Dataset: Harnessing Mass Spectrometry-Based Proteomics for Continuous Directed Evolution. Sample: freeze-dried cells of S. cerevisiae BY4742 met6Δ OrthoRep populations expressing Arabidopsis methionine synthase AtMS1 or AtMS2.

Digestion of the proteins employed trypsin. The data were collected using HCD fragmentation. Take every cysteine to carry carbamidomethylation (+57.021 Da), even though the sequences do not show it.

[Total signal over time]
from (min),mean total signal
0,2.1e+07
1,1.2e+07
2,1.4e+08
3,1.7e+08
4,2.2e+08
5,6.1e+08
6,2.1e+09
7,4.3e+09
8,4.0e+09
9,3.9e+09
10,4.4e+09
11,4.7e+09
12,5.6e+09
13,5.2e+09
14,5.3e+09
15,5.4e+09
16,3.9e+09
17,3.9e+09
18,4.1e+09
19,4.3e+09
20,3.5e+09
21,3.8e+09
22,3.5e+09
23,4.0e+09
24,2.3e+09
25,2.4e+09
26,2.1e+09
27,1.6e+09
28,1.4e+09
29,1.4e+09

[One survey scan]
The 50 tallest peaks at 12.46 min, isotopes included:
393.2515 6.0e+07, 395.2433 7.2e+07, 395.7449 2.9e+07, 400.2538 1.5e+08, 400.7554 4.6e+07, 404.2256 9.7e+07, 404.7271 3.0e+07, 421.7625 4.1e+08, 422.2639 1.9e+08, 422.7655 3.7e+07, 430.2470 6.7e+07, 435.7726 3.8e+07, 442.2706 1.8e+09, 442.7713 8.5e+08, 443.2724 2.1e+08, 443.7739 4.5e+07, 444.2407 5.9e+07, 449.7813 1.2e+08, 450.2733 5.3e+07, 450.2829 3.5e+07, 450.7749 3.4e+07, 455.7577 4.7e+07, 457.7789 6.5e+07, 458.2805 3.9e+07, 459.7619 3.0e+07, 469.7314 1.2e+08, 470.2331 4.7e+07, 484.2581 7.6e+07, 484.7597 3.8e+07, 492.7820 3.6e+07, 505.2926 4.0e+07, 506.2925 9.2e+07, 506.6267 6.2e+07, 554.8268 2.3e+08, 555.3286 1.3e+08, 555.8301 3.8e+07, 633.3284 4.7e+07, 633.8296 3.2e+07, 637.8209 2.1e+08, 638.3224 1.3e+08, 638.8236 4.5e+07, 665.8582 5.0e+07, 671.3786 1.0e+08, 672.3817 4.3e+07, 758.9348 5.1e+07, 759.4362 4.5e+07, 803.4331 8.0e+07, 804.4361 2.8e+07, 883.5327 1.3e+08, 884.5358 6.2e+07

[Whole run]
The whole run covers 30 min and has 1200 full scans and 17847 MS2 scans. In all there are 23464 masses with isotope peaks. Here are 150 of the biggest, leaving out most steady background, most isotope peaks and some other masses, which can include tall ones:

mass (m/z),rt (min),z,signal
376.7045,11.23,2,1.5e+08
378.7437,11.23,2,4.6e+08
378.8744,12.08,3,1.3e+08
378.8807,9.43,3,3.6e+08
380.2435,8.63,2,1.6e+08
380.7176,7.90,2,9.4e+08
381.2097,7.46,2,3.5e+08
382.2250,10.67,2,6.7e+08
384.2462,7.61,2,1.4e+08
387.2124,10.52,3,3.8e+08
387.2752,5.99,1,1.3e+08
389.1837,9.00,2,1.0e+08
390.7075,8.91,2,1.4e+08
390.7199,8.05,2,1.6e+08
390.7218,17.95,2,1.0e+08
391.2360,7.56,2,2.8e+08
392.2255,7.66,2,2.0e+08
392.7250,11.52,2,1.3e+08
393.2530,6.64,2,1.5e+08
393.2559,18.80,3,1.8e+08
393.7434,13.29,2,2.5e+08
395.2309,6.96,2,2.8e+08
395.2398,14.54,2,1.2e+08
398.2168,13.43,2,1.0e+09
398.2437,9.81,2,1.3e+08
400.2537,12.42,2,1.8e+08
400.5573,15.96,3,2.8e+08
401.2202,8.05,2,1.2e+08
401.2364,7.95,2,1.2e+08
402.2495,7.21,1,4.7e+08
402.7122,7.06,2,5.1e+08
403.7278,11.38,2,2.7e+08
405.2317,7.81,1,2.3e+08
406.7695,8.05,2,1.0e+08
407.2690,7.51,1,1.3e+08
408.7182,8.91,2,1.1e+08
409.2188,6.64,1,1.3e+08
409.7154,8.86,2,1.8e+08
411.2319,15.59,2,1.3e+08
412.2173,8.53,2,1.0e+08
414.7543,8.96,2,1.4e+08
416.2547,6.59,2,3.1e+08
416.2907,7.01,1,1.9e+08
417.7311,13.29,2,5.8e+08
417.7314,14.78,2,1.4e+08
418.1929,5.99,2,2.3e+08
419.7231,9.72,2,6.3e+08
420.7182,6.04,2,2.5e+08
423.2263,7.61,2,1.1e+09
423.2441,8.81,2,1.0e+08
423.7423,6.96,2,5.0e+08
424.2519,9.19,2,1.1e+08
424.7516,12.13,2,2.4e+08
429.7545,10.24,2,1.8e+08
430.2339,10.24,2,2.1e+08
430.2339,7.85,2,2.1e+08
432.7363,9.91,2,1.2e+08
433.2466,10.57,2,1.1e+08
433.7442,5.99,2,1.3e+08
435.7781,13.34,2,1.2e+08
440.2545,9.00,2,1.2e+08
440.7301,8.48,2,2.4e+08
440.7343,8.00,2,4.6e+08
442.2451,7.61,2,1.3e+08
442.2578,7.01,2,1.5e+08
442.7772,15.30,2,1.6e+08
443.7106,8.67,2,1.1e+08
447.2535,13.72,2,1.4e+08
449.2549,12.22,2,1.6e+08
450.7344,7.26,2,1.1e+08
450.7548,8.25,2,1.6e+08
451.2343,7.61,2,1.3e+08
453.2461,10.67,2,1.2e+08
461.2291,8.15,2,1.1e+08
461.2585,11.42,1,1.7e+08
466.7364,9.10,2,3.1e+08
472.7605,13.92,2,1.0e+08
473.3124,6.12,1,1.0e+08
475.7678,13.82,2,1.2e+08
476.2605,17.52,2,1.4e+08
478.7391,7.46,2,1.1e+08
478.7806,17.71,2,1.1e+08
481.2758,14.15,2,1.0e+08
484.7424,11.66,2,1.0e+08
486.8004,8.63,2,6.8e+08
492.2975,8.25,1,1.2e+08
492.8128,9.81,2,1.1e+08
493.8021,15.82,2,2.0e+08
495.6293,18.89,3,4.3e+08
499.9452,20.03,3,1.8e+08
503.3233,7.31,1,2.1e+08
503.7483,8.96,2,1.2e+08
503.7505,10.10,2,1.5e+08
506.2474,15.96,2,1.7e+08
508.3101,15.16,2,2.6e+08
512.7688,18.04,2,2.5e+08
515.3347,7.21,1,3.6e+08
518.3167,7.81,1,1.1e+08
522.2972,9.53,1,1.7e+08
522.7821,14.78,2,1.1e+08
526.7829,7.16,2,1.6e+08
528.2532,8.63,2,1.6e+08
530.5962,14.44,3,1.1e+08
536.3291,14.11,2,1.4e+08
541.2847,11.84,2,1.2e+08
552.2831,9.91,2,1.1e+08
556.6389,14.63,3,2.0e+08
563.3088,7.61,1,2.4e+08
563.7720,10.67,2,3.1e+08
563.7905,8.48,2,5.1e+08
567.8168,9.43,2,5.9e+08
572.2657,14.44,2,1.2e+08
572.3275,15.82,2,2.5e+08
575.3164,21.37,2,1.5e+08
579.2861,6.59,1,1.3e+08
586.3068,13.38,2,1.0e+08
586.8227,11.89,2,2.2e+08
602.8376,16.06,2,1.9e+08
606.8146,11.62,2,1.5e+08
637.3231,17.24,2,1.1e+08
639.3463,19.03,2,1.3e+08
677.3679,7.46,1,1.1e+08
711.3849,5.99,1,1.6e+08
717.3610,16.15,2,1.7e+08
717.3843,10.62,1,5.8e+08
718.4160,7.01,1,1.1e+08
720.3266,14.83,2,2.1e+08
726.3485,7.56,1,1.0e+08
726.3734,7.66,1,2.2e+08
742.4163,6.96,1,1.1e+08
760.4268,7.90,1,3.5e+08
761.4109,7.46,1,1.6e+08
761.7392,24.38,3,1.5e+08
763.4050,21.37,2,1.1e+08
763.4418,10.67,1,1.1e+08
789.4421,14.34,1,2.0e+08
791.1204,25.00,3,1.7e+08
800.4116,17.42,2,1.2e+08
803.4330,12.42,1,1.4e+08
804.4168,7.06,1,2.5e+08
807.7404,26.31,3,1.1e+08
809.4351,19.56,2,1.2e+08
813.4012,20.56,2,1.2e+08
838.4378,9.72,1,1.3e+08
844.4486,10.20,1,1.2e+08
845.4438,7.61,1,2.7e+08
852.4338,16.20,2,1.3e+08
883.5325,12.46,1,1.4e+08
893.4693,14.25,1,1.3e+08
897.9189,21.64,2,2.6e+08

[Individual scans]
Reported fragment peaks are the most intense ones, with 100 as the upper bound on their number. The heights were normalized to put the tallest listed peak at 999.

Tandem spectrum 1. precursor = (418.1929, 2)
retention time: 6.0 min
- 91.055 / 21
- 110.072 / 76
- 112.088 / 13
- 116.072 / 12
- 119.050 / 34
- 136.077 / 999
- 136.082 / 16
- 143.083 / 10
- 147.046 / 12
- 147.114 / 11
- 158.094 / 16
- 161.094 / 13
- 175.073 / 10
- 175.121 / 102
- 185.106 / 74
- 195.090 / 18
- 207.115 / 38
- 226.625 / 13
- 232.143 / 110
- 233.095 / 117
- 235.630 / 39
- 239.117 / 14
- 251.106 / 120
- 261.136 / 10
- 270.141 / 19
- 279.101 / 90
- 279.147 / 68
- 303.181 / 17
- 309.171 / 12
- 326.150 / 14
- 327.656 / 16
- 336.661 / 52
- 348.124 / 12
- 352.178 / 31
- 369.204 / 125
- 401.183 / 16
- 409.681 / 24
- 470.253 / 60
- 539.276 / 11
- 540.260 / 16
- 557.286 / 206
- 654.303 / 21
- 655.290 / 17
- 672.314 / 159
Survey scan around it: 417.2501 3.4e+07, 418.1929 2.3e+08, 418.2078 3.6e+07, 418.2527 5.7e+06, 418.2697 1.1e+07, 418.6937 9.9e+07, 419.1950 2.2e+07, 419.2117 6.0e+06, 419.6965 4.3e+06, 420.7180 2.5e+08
Likeliest peptide: YDSTHGR (almost certain)
From: Glyceraldehyde-3-phosphate dehydrogenase 3 (TDH3, P00359) (or a close relative)
Marked peaks: [(175.121, "y1"), (232.143, "y2"), (369.204, "y3"), (470.253, "y4"), (235.630, "y4^2"), (557.286, "y5"), (279.147, "y5^2"), (672.314, "y6"), (336.661, "y6^2"), (279.101, "b2"), (158.094, "y1-17"), (352.178, "y3-17"), (226.625, "y4-18^2"), (539.276, "y5-18"), (540.260, "y5-17"), (270.141, "y5-18^2"), (654.303, "y6-18"), (655.290, "y6-17"), (327.656, "y6-18^2"), (348.124, "b3-18"), (251.106, "a2"), (409.681, "precursor-17^2"), (195.090, "internal HG"), (239.117, "internal TH"), (326.150, "internal STH"), (110.072, "imm H"), (112.088, "imm R-17"), (136.077, "imm Y")]

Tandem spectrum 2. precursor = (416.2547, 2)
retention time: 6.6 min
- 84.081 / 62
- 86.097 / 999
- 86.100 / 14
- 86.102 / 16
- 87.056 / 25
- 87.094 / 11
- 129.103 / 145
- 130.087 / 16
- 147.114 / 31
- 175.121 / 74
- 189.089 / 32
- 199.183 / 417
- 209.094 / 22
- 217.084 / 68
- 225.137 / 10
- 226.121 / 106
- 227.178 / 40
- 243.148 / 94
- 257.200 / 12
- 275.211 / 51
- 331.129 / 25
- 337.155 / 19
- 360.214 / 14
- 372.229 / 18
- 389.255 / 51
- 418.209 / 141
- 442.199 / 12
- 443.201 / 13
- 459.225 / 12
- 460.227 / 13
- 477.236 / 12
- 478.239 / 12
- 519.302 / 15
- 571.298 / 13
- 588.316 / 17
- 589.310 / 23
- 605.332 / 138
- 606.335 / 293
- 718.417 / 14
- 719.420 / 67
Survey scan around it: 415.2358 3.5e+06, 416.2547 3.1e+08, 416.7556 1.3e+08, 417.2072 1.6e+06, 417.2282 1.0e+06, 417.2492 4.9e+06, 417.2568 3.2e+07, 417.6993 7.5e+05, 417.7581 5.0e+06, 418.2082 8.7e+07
Likeliest peptide: LISENKK (almost certain)
From: Peroxiredoxin AHP1 (AHP1, P38013)
Marked peaks: [(147.114, "y1"), (275.211, "y2"), (389.255, "y3"), (605.332, "y5"), (718.417, "y6"), (227.178, "b2"), (129.103, "y1-18"), (130.087, "y1-17"), (257.200, "y2-18"), (372.229, "y3-17"), (199.183, "a2"), (189.089, "internal SE-28"), (217.084, "internal SE"), (243.148, "internal NK"), (331.129, "internal SEN"), (459.225, "internal SENK"), (84.081, "imm K-17"), (86.097, "imm L/I"), (87.056, "imm N")]

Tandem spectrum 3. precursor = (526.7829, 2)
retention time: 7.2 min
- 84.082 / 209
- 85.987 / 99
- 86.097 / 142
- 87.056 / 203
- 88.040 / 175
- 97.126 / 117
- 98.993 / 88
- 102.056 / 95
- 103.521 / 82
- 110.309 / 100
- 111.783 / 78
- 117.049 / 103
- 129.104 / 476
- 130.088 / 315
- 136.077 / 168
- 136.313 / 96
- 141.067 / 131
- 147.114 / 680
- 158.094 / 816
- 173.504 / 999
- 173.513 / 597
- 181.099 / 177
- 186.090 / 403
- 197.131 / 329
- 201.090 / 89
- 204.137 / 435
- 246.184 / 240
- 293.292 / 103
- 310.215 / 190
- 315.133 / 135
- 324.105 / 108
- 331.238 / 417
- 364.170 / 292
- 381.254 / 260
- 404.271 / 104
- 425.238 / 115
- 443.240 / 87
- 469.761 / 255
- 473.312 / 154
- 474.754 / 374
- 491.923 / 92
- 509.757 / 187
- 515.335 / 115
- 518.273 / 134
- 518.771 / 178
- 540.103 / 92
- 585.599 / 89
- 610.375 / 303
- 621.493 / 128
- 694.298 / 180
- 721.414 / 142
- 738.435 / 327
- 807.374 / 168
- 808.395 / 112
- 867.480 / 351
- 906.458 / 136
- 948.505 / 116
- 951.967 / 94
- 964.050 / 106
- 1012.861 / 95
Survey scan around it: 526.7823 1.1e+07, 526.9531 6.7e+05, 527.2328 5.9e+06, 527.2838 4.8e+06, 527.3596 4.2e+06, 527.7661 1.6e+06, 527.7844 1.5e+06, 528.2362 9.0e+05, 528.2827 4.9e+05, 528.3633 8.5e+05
Likeliest peptide: NAEQHNLVK (almost certain)
From: Small ribosomal subunit protein uS10 (RPS20, P38701)
Marked peaks: [(147.114, "y1"), (246.184, "y2"), (473.312, "y4"), (610.375, "y5"), (738.435, "y6"), (867.480, "y7"), (469.761, "y8^2"), (186.090, "b2"), (315.133, "b3"), (694.298, "b6"), (807.374, "b7"), (906.458, "b8"), (129.104, "y1-18"), (130.088, "y1-17"), (721.414, "y6-17"), (425.238, "y7-18^2"), (87.056, "a1"), (158.094, "a2"), (518.273, "precursor-17^2"), (84.082, "imm K-17"), (86.097, "imm L/I"), (102.056, "imm E")]

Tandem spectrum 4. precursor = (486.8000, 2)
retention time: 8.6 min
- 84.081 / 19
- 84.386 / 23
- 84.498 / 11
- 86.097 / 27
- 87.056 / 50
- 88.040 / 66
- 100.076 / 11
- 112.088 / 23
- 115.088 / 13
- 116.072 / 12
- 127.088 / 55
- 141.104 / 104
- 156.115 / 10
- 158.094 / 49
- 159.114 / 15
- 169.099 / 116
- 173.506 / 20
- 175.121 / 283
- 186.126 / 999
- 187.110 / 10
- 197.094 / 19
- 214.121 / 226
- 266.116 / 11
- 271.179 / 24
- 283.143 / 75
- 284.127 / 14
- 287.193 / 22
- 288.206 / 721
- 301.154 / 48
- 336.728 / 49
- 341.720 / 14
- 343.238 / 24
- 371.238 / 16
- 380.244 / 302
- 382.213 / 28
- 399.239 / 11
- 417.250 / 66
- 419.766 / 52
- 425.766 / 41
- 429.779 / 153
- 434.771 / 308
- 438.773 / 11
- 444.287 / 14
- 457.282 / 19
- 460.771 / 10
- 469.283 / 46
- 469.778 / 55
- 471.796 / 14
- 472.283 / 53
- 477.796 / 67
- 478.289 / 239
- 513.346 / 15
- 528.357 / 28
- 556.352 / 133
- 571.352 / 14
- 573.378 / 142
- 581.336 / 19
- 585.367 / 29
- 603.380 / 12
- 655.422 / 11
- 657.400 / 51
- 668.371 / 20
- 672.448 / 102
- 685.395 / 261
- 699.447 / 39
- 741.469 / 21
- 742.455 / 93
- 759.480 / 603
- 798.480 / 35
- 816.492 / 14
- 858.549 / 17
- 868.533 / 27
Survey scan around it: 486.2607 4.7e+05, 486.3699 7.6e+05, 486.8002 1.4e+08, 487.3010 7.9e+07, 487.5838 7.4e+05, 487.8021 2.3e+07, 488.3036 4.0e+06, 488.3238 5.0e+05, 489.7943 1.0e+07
Likeliest peptide: NVSVK[Dimethyl]EIR (highly likely)
From: Elongation factor 1-alpha (TEF1, P02994)
Marked peaks: [(175.121, "y1"), (288.206, "y2"), (417.250, "y3"), (573.378, "y4"), (287.193, "y4^2"), (672.448, "y5"), (336.728, "y5^2"), (759.480, "y6"), (380.244, "y6^2"), (858.549, "y7"), (429.779, "y7^2"), (214.121, "b2"), (301.154, "b3"), (556.352, "b5"), (685.395, "b6"), (798.480, "b7"), (158.094, "y1-17"), (271.179, "y2-17"), (399.239, "y3-18"), (655.422, "y5-17"), (741.469, "y6-18"), (742.455, "y6-17"), (371.238, "y6-18^2"), (197.094, "b2-17"), (283.143, "b3-18"), (284.127, "b3-17"), (382.213, "b4-18"), (668.371, "b6-17"), (87.056, "a1"), (186.126, "a2"), (528.357, "a5"), (657.400, "a6"), (477.796, "precursor-18^2"), (478.289, "precursor-17^2"), (159.114, "internal VS-28"), (169.099, "internal VS-18"), (187.110, "internal VS"), (343.238, "internal SVK[Dimethyl]"), (472.283, "internal SVK[Dimethyl]E"), (86.097, "imm L/I"), (112.088, "imm R-17")]

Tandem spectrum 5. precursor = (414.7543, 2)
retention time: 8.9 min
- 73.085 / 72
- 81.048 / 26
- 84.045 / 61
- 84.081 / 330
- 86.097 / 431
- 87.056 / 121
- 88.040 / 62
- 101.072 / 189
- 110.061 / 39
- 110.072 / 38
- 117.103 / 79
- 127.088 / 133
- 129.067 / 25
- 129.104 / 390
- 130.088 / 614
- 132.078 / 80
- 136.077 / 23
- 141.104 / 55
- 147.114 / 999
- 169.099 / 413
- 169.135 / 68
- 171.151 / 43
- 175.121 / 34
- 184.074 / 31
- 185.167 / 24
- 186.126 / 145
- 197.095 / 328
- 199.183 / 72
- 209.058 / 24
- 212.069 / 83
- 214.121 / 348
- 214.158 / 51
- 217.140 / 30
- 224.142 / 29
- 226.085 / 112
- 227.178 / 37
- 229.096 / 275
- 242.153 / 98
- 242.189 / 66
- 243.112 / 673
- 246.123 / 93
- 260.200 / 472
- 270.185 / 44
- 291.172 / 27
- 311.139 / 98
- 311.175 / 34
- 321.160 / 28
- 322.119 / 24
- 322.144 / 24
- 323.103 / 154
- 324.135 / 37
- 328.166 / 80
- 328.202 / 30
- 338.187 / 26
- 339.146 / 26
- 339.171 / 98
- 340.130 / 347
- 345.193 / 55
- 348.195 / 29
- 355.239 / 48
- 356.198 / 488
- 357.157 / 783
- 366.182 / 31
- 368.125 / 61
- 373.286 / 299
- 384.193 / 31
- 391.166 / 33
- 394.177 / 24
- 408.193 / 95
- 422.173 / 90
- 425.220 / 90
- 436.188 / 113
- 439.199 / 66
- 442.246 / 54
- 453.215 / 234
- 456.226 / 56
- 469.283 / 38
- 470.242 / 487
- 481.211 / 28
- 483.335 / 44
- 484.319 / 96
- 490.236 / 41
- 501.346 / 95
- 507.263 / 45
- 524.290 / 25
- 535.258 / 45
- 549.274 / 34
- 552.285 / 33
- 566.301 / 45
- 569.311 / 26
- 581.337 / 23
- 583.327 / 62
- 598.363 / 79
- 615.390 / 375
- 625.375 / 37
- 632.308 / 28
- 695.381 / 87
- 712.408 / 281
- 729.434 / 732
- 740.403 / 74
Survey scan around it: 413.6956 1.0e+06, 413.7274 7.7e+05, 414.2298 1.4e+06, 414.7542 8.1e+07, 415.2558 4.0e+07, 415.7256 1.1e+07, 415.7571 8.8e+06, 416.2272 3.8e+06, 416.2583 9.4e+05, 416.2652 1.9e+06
Likeliest peptide: VNNQLIK (almost certain)
From: Large ribosomal subunit protein uL6B (RPL9B, P51401) (or a close relative)
Marked peaks: [(147.114, "y1"), (260.200, "y2"), (373.286, "y3"), (501.346, "y4"), (615.390, "y5"), (729.434, "y6"), (214.121, "b2"), (328.166, "b3"), (456.226, "b4"), (569.311, "b5"), (129.104, "y1-18"), (130.088, "y1-17"), (242.189, "y2-18"), (483.335, "y4-18"), (484.319, "y4-17"), (598.363, "y5-17"), (712.408, "y6-17"), (197.095, "b2-17"), (311.139, "b3-17"), (439.199, "b4-17"), (552.285, "b5-17"), (186.126, "a2"), (199.183, "internal LI-28"), (214.158, "internal QL-28"), (227.178, "internal LI"), (229.096, "internal NN"), (242.153, "internal QL"), (243.112, "internal NQ"), (355.239, "internal QLI"), (356.198, "internal NQL"), (357.157, "internal NNQ"), (469.283, "internal NQLI"), (470.242, "internal NNQL"), (84.045, "imm Q-17"), (84.081, "imm K-17"), (86.097, "imm L/I"), (87.056, "imm N"), (101.072, "imm Q")]

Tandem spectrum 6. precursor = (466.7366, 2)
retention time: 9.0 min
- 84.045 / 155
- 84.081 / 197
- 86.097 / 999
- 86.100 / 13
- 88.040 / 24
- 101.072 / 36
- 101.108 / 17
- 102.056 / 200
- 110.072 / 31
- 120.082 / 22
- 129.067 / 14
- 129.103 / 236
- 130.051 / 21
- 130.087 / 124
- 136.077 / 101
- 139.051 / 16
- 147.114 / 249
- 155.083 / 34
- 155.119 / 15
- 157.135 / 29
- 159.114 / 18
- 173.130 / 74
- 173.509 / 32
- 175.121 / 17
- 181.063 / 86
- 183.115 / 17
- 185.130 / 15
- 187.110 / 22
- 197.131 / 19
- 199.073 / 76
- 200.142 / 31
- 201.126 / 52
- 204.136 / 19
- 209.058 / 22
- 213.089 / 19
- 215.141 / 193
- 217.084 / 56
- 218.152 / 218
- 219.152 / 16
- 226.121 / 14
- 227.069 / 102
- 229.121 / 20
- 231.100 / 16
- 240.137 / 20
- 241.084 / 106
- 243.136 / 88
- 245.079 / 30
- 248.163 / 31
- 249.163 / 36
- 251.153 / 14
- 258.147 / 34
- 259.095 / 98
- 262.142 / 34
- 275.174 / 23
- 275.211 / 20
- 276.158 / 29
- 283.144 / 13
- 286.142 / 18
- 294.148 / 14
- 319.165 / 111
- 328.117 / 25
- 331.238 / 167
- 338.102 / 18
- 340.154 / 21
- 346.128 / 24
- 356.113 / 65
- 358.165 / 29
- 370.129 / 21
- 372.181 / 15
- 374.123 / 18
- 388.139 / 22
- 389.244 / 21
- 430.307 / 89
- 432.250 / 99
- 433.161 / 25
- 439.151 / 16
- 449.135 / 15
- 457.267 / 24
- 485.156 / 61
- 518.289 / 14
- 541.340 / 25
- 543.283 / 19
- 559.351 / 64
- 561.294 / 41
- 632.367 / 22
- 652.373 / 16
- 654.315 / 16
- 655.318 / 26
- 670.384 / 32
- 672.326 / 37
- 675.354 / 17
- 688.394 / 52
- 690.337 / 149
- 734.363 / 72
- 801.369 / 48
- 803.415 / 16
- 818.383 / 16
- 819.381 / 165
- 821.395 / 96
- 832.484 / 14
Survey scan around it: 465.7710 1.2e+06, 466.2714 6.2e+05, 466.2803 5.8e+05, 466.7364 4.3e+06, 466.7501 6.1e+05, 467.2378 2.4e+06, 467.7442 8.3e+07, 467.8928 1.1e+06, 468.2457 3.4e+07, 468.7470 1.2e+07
Likeliest peptide: EDEEVLAK (almost certain)
From: ATP-dependent RNA helicase SUB2 (SUB2, Q07478)
Marked peaks: [(147.114, "y1"), (218.152, "y2"), (331.238, "y3"), (430.307, "y4"), (559.351, "y5"), (688.394, "y6"), (803.415, "y7"), (245.079, "b2"), (374.123, "b3"), (129.103, "y1-18"), (130.087, "y1-17"), (200.142, "y2-18"), (201.126, "y2-17"), (541.340, "y5-18"), (670.384, "y6-18"), (227.069, "b2-18"), (356.113, "b3-18"), (485.156, "b4-18"), (102.056, "a1"), (217.084, "a2"), (346.128, "a3"), (157.135, "internal LA-28"), (185.130, "internal LA"), (229.121, "internal EV"), (231.100, "internal EE-28"), (241.084, "internal EE-18"), (259.095, "internal EE"), (340.154, "internal EEV-18"), (358.165, "internal EEV"), (84.045, "imm E-18"), (84.081, "imm K-17"), (86.097, "imm L/I"), (88.040, "imm D"), (101.108, "imm K")]

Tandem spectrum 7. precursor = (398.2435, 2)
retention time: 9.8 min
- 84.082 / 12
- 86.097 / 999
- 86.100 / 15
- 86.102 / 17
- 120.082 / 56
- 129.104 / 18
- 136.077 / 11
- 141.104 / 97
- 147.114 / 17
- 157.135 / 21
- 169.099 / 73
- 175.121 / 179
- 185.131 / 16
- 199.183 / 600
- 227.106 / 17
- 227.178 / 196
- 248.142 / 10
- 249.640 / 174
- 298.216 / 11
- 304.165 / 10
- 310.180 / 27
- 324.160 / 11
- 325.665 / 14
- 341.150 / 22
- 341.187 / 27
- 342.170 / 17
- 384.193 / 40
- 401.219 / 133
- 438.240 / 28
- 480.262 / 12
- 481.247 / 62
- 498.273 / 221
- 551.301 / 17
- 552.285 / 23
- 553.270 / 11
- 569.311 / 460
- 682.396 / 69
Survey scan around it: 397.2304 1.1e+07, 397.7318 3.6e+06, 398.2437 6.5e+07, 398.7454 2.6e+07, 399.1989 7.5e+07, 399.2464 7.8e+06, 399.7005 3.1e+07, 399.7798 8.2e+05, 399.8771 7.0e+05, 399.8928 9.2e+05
Likeliest peptide: IIAPPER (almost certain)
From: Actin (ACT1, P60010)
Marked peaks: [(175.121, "y1"), (304.165, "y2"), (401.219, "y3"), (498.273, "y4"), (249.640, "y4^2"), (569.311, "y5"), (682.396, "y6"), (227.178, "b2"), (298.216, "b3"), (384.193, "y3-17"), (480.262, "y4-18"), (481.247, "y4-17"), (551.301, "y5-18"), (552.285, "y5-17"), (199.183, "a2"), (141.104, "internal AP-28"), (157.135, "internal IA-28"), (169.099, "internal AP"), (185.131, "internal IA"), (227.106, "internal PE"), (324.160, "internal PPE"), (86.097, "imm L/I")]

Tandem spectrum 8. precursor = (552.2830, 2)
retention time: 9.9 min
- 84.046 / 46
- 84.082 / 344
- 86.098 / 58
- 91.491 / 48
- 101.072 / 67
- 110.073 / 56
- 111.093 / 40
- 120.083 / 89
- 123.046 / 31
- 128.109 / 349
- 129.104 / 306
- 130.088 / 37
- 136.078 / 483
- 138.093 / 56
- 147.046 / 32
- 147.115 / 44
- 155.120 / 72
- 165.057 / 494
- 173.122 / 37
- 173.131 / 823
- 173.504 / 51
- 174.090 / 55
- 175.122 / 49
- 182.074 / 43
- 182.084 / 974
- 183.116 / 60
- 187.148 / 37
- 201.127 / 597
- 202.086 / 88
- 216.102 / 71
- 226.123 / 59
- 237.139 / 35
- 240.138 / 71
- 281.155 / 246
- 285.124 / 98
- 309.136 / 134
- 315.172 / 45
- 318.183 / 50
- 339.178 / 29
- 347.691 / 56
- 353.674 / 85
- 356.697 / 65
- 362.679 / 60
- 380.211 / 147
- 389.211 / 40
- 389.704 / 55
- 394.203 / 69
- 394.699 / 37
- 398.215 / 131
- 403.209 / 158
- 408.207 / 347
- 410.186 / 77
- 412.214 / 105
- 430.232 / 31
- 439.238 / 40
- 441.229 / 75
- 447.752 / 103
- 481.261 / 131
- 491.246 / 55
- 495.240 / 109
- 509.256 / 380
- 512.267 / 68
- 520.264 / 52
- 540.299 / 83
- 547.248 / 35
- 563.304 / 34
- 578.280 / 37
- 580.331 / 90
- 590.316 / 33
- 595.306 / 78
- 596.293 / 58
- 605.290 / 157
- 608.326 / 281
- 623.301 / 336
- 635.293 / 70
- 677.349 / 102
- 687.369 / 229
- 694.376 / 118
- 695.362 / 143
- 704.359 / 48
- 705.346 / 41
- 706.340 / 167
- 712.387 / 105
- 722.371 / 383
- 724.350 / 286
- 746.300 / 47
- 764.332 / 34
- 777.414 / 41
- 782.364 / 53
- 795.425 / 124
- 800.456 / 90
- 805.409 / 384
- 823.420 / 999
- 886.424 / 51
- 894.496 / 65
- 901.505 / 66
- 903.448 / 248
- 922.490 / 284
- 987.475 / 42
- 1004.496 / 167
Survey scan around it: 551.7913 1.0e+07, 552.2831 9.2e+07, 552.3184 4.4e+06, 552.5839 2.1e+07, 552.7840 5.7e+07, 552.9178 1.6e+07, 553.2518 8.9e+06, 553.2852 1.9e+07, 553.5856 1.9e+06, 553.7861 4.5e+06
Likeliest peptide: VTGGGHVSQVY (almost certain)
From: Small ribosomal subunit protein uS9A (RPS16A, P0CX51)
Marked peaks: [(182.084, "y1"), (281.155, "y2"), (903.448, "y9"), (1004.496, "y10"), (201.127, "b2"), (315.172, "b4"), (509.256, "b6"), (608.326, "b7"), (695.362, "b8"), (823.420, "b9"), (412.214, "b9^2"), (922.490, "b10"), (886.424, "y9-17"), (987.475, "y10-17"), (183.116, "b2-18"), (240.138, "b3-18"), (491.246, "b6-18"), (590.316, "b7-18"), (677.349, "b8-18"), (339.178, "b8-18^2"), (805.409, "b9-18"), (403.209, "b9-18^2"), (173.131, "a2"), (481.261, "a6"), (580.331, "a7"), (795.425, "a9"), (894.496, "a10"), (216.102, "internal SQ"), (237.139, "internal HV"), (309.136, "internal GGGH"), (84.046, "imm Q-17"), (101.072, "imm Q"), (110.073, "imm H"), (136.078, "imm Y")]

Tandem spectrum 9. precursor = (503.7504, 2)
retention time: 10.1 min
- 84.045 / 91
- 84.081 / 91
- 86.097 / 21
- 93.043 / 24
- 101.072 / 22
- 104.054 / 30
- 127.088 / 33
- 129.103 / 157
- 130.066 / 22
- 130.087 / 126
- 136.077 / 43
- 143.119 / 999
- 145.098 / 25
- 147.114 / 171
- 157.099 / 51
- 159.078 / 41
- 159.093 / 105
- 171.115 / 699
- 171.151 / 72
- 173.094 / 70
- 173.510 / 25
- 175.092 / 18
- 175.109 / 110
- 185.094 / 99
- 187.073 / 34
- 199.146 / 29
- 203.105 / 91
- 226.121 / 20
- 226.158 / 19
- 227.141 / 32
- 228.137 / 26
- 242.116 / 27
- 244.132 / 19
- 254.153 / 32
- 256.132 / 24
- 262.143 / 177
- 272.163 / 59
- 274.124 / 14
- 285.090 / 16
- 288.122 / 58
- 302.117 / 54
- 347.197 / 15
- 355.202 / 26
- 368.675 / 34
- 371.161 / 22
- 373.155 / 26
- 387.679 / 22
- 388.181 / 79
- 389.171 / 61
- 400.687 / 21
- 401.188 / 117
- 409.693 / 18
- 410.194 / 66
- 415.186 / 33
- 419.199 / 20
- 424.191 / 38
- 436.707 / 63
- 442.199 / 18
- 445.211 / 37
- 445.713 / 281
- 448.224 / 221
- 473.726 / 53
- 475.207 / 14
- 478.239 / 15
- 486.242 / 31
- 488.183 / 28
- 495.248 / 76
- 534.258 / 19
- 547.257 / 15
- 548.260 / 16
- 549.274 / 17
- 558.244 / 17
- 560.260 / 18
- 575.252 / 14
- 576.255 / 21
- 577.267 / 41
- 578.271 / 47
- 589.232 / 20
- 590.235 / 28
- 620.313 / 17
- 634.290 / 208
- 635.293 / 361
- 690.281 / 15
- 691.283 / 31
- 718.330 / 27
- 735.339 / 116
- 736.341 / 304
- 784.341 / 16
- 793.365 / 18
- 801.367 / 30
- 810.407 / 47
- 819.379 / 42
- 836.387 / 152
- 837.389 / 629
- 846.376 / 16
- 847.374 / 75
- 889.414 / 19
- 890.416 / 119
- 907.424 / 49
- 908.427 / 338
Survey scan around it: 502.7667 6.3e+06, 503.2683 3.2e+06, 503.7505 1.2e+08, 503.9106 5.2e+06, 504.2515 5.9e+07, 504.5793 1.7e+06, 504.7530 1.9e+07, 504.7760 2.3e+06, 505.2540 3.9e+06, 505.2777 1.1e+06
Likeliest peptide: VATTGEWDK (almost certain)
From: Pyruvate decarboxylase isozyme 1 (PDC1, P06169)
Marked peaks: [(147.114, "y1"), (262.143, "y2"), (448.224, "y3"), (577.267, "y4"), (634.290, "y5"), (735.339, "y6"), (836.387, "y7"), (907.424, "y8"), (171.115, "b2"), (272.163, "b3"), (129.103, "y1-18"), (130.087, "y1-17"), (244.132, "y2-18"), (409.693, "y7-18^2"), (889.414, "y8-18"), (445.211, "y8-18^2"), (254.153, "b3-18"), (355.202, "b4-18"), (143.119, "a2"), (288.122, "internal TGE"), (373.155, "internal GEW"), (389.171, "internal TTGE"), (488.183, "internal GEWD"), (84.045, "imm E-18"), (84.081, "imm K-17"), (159.093, "imm W")]

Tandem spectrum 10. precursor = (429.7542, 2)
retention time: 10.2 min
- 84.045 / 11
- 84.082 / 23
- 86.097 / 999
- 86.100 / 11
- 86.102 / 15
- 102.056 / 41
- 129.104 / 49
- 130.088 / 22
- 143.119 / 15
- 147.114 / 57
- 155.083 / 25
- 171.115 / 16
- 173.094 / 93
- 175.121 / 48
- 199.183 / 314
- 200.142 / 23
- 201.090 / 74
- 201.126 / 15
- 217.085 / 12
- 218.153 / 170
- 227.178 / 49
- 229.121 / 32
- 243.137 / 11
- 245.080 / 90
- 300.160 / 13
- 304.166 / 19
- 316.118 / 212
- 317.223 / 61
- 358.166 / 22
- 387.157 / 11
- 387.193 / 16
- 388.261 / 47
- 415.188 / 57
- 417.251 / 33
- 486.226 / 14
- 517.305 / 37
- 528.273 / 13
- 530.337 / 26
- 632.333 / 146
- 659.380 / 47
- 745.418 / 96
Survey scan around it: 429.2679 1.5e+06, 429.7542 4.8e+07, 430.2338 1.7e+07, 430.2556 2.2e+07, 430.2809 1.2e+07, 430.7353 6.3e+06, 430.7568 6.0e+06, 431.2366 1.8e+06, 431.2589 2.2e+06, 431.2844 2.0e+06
Likeliest peptide: ILDEAVAK (almost certain)
From: Adenosylhomocysteinase (SAH1, P39954)
Marked peaks: [(147.114, "y1"), (218.153, "y2"), (317.223, "y3"), (388.261, "y4"), (517.305, "y5"), (632.333, "y6"), (745.418, "y7"), (227.178, "b2"), (129.104, "y1-18"), (130.088, "y1-17"), (200.142, "y2-18"), (201.126, "y2-17"), (199.183, "a2"), (143.119, "internal AV-28"), (171.115, "internal AV"), (173.094, "internal EA-28"), (201.090, "internal EA"), (217.085, "internal DE-28"), (229.121, "internal LD"), (245.080, "internal DE"), (300.160, "internal EAV"), (316.118, "internal DEA"), (358.166, "internal LDE"), (415.188, "internal DEAV"), (84.045, "imm E-18"), (84.082, "imm K-17"), (86.097, "imm L/I"), (102.056, "imm E")]

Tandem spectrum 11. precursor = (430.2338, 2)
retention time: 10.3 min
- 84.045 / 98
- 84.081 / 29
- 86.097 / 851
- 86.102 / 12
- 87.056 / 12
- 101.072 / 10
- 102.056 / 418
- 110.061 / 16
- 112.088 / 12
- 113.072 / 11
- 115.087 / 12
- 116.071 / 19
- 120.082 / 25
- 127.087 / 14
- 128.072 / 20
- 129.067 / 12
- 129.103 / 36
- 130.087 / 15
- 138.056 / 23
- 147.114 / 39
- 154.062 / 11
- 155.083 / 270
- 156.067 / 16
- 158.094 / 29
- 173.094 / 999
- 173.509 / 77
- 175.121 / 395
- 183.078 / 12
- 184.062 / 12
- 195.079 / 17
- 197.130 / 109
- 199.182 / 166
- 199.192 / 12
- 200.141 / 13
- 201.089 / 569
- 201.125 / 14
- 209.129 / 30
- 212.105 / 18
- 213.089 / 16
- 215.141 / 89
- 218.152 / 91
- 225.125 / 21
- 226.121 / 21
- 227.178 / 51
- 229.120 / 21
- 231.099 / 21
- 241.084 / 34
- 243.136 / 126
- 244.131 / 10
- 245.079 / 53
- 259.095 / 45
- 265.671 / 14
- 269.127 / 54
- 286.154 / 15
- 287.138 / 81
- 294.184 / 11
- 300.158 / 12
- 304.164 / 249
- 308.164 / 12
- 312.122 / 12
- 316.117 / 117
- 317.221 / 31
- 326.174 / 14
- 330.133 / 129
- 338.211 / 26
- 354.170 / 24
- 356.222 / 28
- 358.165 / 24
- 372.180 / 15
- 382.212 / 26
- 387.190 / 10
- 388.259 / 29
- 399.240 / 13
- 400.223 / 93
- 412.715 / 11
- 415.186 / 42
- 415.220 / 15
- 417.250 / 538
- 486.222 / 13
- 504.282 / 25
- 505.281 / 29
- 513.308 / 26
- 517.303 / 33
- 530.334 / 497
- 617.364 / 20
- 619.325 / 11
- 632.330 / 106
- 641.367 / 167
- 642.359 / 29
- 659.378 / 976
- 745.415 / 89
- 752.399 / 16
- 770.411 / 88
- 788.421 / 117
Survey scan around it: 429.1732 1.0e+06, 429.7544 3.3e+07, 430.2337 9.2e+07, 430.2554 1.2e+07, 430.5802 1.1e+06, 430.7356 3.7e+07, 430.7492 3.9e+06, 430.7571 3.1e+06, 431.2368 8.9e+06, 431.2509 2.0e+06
Likeliest peptide: AEEILER (almost certain)
From: Large ribosomal subunit protein uL5A (RPL11A, P0C0W9) (or a close relative)
Marked peaks: [(175.121, "y1"), (304.164, "y2"), (417.250, "y3"), (530.334, "y4"), (265.671, "y4^2"), (659.378, "y5"), (788.421, "y6"), (201.089, "b2"), (330.133, "b3"), (158.094, "y1-17"), (286.154, "y2-18"), (287.138, "y2-17"), (399.240, "y3-18"), (400.223, "y3-17"), (513.308, "y4-17"), (641.367, "y5-18"), (770.411, "y6-18"), (183.078, "b2-18"), (312.122, "b3-18"), (173.094, "a2"), (215.141, "internal EI-28"), (225.125, "internal EI-18"), (231.099, "internal EE-28"), (241.084, "internal EE-18"), (243.136, "internal EI"), (259.095, "internal EE"), (338.211, "internal EIL-18"), (354.170, "internal EEI-18"), (356.222, "internal EIL"), (372.180, "internal EEI"), (84.045, "imm E-18"), (86.097, "imm L/I"), (102.056, "imm E"), (112.088, "imm R-17")]
Probably co-isolated: ILDEAVAK, 2+, precursor 429.75. Ions: y1 147.114, y2 218.152, b2 227.178, y3 317.221, y4 388.259, y5 517.303, y6 632.330, y7 745.415

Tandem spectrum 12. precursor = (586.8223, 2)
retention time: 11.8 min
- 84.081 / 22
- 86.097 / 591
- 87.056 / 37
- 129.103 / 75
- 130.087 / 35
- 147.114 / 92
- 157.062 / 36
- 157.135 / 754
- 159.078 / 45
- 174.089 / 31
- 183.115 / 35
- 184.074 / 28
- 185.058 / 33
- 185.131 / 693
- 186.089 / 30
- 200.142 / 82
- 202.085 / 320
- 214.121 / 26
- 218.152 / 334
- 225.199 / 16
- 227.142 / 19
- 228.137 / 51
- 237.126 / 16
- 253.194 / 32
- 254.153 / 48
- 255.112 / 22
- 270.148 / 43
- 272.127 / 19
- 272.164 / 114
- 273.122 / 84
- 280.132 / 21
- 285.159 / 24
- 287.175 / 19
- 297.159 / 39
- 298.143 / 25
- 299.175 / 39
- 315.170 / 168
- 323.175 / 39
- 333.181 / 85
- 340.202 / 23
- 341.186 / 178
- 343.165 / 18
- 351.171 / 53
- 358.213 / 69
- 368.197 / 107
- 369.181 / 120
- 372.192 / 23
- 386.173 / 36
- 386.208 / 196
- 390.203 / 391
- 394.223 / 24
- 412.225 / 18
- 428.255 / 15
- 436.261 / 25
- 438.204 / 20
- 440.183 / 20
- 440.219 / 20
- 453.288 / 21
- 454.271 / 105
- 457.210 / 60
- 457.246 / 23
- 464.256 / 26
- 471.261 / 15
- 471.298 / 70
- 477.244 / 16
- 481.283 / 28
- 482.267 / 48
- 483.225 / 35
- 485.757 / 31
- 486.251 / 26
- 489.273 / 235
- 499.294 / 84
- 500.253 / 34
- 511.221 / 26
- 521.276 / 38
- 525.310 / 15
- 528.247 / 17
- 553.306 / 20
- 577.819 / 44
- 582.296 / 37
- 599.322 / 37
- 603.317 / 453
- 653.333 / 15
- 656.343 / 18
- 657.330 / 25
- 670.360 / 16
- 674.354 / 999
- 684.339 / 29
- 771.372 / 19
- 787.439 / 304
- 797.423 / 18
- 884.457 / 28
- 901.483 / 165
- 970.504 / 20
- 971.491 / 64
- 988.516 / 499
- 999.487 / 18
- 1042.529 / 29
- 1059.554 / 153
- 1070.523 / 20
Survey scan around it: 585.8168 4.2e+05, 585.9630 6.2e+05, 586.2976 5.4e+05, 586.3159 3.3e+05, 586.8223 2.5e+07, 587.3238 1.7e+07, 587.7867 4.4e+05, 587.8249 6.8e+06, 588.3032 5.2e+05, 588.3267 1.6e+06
Likeliest peptide: LASNLANVGDAK (almost certain)
From: Homocysteine/cysteine synthase (MET17, P06106)
Marked peaks: [(147.114, "y1"), (218.152, "y2"), (333.181, "y3"), (390.203, "y4"), (489.273, "y5"), (603.317, "y6"), (674.354, "y7"), (787.439, "y8"), (394.223, "y8^2"), (901.483, "y9"), (988.516, "y10"), (1059.554, "y11"), (185.131, "b2"), (272.164, "b3"), (386.208, "b4"), (499.294, "b5"), (129.103, "y1-18"), (130.087, "y1-17"), (200.142, "y2-18"), (315.170, "y3-18"), (372.192, "y4-18"), (471.261, "y5-18"), (656.343, "y7-18"), (657.330, "y7-17"), (884.457, "y9-17"), (970.504, "y10-18"), (971.491, "y10-17"), (485.757, "y10-18^2"), (486.251, "y10-17^2"), (1042.529, "y11-17"), (521.276, "y11-18^2"), (254.153, "b3-18"), (368.197, "b4-18"), (369.181, "b4-17"), (481.283, "b5-18"), (482.267, "b5-17"), (553.306, "b6-17"), (157.135, "a2"), (358.213, "a4"), (471.298, "a5"), (577.819, "precursor-18^2"), (159.078, "internal AS"), (174.089, "internal SN-28"), (184.074, "internal SN-18"), (186.089, "internal AN"), (202.085, "internal SN"), (214.121, "internal NV"), (228.137, "internal NL"), (255.112, "internal ASN-18"), (272.127, "internal VGD"), (273.122, "internal ASN"), (285.159, "internal ANV"), (299.175, "internal NLA"), (343.165, "internal VGDA"), (386.173, "internal NVGD"), (84.081, "imm K-17"), (86.097, "imm L/I"), (87.056, "imm N")]

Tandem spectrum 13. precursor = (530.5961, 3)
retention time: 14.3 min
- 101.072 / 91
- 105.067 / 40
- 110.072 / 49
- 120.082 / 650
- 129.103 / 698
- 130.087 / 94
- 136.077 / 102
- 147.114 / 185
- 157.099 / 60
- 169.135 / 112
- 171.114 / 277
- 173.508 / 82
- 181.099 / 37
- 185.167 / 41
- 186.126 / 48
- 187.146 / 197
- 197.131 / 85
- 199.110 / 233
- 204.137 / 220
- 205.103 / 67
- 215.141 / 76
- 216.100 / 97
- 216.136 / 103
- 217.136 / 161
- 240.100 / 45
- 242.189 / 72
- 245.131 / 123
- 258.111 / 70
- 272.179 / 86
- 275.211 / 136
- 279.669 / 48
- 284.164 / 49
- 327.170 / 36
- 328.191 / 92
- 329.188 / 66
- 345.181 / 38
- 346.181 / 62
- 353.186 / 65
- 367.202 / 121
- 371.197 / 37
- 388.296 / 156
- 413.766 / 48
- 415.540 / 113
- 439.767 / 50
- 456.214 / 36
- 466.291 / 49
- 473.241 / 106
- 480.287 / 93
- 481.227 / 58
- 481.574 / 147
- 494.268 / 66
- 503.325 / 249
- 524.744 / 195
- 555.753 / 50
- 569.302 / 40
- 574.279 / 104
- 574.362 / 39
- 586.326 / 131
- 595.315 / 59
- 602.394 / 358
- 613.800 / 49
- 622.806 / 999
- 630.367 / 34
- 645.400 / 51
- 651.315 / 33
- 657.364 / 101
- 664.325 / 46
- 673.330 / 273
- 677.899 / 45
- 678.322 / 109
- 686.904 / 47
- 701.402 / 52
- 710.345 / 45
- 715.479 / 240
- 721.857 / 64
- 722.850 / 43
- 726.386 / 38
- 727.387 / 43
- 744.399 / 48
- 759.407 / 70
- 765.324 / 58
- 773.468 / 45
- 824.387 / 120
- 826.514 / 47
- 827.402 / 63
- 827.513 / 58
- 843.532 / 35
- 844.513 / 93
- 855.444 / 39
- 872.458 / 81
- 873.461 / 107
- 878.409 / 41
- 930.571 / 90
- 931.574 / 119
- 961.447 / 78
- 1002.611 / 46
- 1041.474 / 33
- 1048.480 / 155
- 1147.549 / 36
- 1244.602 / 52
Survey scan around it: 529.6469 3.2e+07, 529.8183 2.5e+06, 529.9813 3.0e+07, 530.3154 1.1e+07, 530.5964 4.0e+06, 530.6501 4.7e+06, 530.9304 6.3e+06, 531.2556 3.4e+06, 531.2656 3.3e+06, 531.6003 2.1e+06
Likeliest peptide: FPTPVSHNDDLYGK (almost certain)
From: Large ribosomal subunit protein uL1A (RPL1A, P0CX43)
Marked peaks: [(147.114, "y1"), (204.137, "y2"), (367.202, "y3"), (480.287, "y4"), (595.315, "y5"), (710.345, "y6"), (824.387, "y7"), (961.447, "y8"), (481.227, "y8^2"), (1048.480, "y9"), (524.744, "y9^2"), (1147.549, "y10"), (574.279, "y10^2"), (1244.602, "y11"), (622.806, "y11^2"), (415.540, "y11^3"), (673.330, "y12^2"), (721.857, "y13^2"), (481.574, "y13^3"), (245.131, "b2"), (346.181, "b3"), (555.753, "b10^2"), (129.103, "y1-18"), (130.087, "y1-17"), (186.126, "y2-18"), (613.800, "y11-18^2"), (664.325, "y12-18^2"), (217.136, "a2"), (284.164, "internal PVS"), (110.072, "imm H"), (120.082, "imm F"), (136.077, "imm Y")]

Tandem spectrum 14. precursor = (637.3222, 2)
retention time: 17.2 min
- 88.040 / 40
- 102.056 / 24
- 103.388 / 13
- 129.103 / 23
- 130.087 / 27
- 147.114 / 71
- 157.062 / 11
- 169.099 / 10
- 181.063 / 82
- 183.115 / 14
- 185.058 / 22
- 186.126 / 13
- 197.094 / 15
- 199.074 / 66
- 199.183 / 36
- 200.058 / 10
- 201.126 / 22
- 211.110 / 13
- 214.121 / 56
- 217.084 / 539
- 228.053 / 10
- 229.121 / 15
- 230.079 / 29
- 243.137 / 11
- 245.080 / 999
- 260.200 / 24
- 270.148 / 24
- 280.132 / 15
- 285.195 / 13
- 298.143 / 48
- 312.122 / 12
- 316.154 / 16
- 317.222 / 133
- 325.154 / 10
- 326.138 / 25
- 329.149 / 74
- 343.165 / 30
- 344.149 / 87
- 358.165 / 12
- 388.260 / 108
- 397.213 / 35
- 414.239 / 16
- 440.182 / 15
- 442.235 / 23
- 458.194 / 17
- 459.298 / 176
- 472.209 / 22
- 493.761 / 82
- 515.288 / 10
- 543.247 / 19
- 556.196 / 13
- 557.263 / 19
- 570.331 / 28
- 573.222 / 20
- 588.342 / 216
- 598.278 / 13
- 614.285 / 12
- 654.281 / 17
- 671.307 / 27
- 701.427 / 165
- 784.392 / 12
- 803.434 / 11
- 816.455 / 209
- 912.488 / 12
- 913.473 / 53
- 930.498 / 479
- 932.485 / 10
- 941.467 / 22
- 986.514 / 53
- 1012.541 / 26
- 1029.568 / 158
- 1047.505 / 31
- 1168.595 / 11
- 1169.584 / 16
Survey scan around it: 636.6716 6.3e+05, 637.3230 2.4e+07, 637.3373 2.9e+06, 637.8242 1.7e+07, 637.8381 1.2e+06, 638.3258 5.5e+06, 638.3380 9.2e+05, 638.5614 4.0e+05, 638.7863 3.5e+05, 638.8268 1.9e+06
Likeliest peptide: DEVNDLEAAGIK (almost certain)
From: 5-methyltetrahydropteroyltriglutamate--homocysteine methyltransferase (MET6, P05694)
Marked peaks: [(147.114, "y1"), (260.200, "y2"), (317.222, "y3"), (388.260, "y4"), (459.298, "y5"), (588.342, "y6"), (701.427, "y7"), (816.455, "y8"), (930.498, "y9"), (1029.568, "y10"), (515.288, "y10^2"), (245.080, "b2"), (344.149, "b3"), (458.194, "b4"), (573.222, "b5"), (129.103, "y1-18"), (130.087, "y1-17"), (570.331, "y6-18"), (912.488, "y9-18"), (913.473, "y9-17"), (1012.541, "y10-17"), (326.138, "b3-18"), (440.182, "b4-18"), (556.196, "b5-17"), (88.040, "a1"), (217.084, "a2"), (316.154, "a3"), (186.126, "internal VN-28"), (201.126, "internal EV-28"), (211.110, "internal EV-18"), (214.121, "internal VN"), (229.121, "internal EV"), (230.079, "internal ND"), (243.137, "internal LE"), (325.154, "internal EVN-18"), (329.149, "internal VND"), (343.165, "internal EVN"), (358.165, "internal DLE"), (442.235, "internal VNDL"), (472.209, "internal NDLE"), (102.056, "imm E")]

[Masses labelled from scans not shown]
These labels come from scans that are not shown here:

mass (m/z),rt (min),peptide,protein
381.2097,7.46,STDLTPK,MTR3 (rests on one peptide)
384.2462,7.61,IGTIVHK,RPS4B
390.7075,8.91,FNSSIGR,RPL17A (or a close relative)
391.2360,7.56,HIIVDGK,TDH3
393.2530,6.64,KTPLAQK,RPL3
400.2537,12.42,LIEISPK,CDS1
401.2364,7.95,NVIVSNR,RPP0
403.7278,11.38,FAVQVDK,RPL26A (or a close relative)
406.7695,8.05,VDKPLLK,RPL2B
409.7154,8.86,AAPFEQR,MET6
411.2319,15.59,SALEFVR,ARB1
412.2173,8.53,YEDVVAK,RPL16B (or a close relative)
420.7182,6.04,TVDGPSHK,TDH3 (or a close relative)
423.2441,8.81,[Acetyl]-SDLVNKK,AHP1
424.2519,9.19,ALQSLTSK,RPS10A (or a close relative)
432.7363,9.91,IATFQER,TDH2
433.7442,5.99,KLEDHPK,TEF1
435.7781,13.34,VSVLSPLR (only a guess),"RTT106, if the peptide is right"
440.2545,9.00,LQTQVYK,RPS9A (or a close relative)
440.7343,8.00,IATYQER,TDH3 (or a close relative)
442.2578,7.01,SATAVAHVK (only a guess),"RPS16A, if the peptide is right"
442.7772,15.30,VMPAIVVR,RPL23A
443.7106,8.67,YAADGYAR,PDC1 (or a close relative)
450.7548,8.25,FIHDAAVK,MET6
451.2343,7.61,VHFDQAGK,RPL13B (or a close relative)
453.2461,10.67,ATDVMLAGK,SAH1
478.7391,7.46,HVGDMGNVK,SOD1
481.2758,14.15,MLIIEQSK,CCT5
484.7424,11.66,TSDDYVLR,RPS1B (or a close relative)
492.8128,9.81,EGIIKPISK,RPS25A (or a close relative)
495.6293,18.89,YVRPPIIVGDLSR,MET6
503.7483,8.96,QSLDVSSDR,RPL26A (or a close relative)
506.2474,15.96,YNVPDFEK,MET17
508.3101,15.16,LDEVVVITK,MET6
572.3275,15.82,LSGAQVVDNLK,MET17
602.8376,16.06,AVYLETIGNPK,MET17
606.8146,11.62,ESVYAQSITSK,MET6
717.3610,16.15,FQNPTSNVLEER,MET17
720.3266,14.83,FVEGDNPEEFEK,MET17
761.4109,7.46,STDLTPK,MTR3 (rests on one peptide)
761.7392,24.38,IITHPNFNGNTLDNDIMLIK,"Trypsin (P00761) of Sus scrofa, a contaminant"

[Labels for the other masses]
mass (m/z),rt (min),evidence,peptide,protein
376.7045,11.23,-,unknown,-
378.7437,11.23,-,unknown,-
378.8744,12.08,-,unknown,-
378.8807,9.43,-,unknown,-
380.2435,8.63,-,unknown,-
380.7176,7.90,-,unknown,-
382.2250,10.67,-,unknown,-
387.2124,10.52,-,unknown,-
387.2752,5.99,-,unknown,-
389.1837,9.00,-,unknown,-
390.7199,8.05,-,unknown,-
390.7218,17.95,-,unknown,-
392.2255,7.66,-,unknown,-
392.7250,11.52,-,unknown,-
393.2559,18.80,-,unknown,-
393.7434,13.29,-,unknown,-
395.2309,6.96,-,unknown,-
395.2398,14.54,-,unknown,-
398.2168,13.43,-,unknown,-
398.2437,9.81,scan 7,IIAPPER,ACT1
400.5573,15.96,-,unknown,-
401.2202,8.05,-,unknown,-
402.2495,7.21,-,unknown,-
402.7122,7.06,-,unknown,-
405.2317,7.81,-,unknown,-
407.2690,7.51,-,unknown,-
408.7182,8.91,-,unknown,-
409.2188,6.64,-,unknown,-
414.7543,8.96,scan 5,VNNQLIK,RPL9B (or a close relative)
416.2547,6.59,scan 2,LISENKK,AHP1
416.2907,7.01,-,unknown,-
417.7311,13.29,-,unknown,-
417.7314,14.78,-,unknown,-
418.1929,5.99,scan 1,YDSTHGR,TDH3 (or a close relative)
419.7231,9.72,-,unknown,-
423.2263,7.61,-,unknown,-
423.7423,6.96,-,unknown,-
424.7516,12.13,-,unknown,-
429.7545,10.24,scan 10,ILDEAVAK,SAH1
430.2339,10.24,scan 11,AEEILER,RPL11A (or a close relative)
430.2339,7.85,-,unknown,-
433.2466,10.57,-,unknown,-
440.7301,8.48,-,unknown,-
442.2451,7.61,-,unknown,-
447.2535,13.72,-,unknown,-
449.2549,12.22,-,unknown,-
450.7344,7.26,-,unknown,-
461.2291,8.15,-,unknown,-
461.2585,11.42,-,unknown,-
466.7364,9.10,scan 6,EDEEVLAK,SUB2
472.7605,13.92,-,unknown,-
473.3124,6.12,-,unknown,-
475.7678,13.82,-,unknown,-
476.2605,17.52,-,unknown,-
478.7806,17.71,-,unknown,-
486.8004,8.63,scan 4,NVSVK[Dimethyl]EIR,TEF1
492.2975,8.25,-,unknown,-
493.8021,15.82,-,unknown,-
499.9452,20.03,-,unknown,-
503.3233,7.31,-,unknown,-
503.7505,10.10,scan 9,VATTGEWDK,PDC1
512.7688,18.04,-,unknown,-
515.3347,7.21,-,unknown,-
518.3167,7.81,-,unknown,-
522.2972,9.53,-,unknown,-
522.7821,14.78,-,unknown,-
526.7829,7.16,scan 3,NAEQHNLVK,RPS20
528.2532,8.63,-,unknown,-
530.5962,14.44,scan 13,FPTPVSHNDDLYGK,RPL1A
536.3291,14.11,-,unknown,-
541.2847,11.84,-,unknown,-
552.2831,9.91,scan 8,VTGGGHVSQVY,RPS16A
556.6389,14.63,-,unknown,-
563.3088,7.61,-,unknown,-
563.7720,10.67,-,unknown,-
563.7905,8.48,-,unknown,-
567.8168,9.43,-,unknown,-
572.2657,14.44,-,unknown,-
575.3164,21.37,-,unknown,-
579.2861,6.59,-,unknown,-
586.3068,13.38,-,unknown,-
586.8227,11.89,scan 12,LASNLANVGDAK,MET17
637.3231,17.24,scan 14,DEVNDLEAAGIK,MET6
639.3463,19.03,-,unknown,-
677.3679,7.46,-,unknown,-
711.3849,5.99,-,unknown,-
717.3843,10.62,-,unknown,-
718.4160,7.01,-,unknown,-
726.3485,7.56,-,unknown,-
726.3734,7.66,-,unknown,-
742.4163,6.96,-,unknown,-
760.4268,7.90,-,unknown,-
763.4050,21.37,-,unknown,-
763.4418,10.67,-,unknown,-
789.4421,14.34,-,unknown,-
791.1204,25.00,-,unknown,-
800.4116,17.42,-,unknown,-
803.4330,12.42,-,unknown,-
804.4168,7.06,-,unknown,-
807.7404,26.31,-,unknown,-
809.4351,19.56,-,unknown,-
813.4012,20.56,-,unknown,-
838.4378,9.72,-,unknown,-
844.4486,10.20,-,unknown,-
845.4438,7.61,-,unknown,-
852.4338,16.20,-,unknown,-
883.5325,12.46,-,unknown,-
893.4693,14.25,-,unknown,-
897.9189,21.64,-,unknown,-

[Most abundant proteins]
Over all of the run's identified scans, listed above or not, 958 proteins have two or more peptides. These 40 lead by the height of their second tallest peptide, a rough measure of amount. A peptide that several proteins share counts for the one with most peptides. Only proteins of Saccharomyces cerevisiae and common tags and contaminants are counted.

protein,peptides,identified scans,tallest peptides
"Glyceraldehyde-3-phosphate dehydrogenase 3 (TDH3, P00359)",50,117,1.8e+09 1.3e+09 6.4e+08
"Elongation factor 1-alpha (TEF1, P02994)",28,65,1.2e+09 7.5e+08 6.8e+08
"Pyruvate decarboxylase isozyme 1 (PDC1, P06169)",42,89,8.5e+08 6.0e+08 5.8e+08
"5-methyltetrahydropteroyltriglutamate--homocysteine methyltransferase (MET6, P05694)",82,134,5.7e+08 5.2e+08 4.3e+08
"Peroxiredoxin AHP1 (AHP1, P38013)",16,36,8.3e+08 4.0e+08 3.1e+08
"Phosphoglycerate mutase 1 (GPM1, P00950)",20,40,3.8e+08 3.6e+08 2.6e+08
"Alcohol dehydrogenase 1 (ADH1, P00330)",23,69,5.9e+08 3.5e+08 3.4e+08
"Enolase 1 (ENO1, P00924)",26,63,4.2e+08 3.5e+08 2.7e+08
"Phosphoglycerate kinase (PGK1, P00560)",35,62,3.1e+08 2.8e+08 2.8e+08
"Large ribosomal subunit protein uL24A (RPL26A, P05743)",9,14,2.9e+08 2.7e+08 1.2e+08
"Small ribosomal subunit protein uS11A (RPS14A, P06367)",13,24,2.7e+08 2.6e+08 1.1e+08
"Triosephosphate isomerase (TPI1, P00942)",17,37,3.0e+08 2.5e+08 2.5e+08
"Homocysteine/cysteine synthase (MET17, P06106)",27,48,2.5e+08 2.2e+08 2.1e+08
"Small ribosomal subunit protein uS9A (RPS16A, P0CX51)",12,23,2.7e+08 2.2e+08 1.8e+08
"Pyruvate kinase 1 (CDC19, P00549)",42,67,2.8e+08 2.1e+08 1.7e+08
"Large ribosomal subunit protein uL5A (RPL11A, P0C0W9) (or a close relative)",13,19,2.7e+08 2.1e+08 1.6e+08
"Small ribosomal subunit protein uS10 (RPS20, P38701)",14,23,2.2e+08 2.0e+08 1.6e+08
"Trypsin (P00761, Sus scrofa), a common contaminant",7,16,7.8e+08 2.0e+08 1.8e+08
"Large ribosomal subunit protein eL21A (RPL21A, Q02753)",9,12,2.2e+08 2.0e+08 1.7e+08
"Small ribosomal subunit protein uS13A (RPS18A, P0CX55)",14,34,2.2e+08 1.9e+08 1.8e+08
"Large ribosomal subunit protein uL23 (RPL25, P04456)",8,14,2.8e+08 1.8e+08 1.5e+08
"Large ribosomal subunit protein eL20A (RPL20A, P0CX23)",10,18,1.7e+08 1.7e+08 1.0e+08
"Large ribosomal subunit protein eL14A (RPL14A, P36105)",8,11,1.7e+08 1.7e+08 8.3e+07
"Large ribosomal subunit protein uL22A (RPL17A, P05740)",13,24,2.3e+08 1.6e+08 1.4e+08
"Small ribosomal subunit protein uS4A (RPS9A, O13516)",10,13,1.7e+08 1.6e+08 1.2e+08
"Small ribosomal subunit protein uS19 (RPS15, Q01855)",7,11,3.1e+08 1.6e+08 8.4e+06
"Small ribosomal subunit protein eS4B (RPS4B, P0CX36)",18,26,1.7e+08 1.5e+08 1.4e+08
"Large ribosomal subunit protein eL13B (RPL13B, P40212)",12,19,1.8e+08 1.5e+08 1.3e+08
"Large ribosomal subunit protein uL6B (RPL9B, P51401)",12,19,2.0e+08 1.5e+08 1.4e+08
"Large ribosomal subunit protein eL18B (RPL18B, P0CX50)",9,12,6.3e+08 1.5e+08 5.6e+07
"Large ribosomal subunit protein eL36A (RPL36A, P05745)",6,9,1.8e+08 1.5e+08 1.1e+08
"S-adenosylmethionine synthase 2 (SAM2, P19358)",33,53,1.6e+08 1.4e+08 9.6e+07
"Large ribosomal subunit protein uL3 (RPL3, P14126)",29,45,1.5e+08 1.4e+08 1.0e+08
"Small ribosomal subunit protein uS15 (RPS13, P05756)",9,12,1.5e+08 1.4e+08 9.4e+07
"ATP-dependent molecular chaperone HSC82 (HSC82, P15108)",44,70,1.7e+08 1.3e+08 1.0e+08
"Large ribosomal subunit protein eL8A (RPL8A, P17076)",22,36,1.6e+08 1.3e+08 9.6e+07
"Large ribosomal subunit protein uL14A (RPL23A, P0CX41)",7,15,1.6e+08 1.3e+08 6.1e+07
"Large ribosomal subunit protein eL19A (RPL19A, P0CX82)",9,13,1.5e+08 1.3e+08 9.1e+07
"Adenosylhomocysteinase (SAH1, P39954)",30,46,1.8e+08 1.2e+08 1.2e+08
"Small ribosomal subunit protein uS3 (RPS3, P05750)",18,34,1.9e+08 1.2e+08 1.1e+08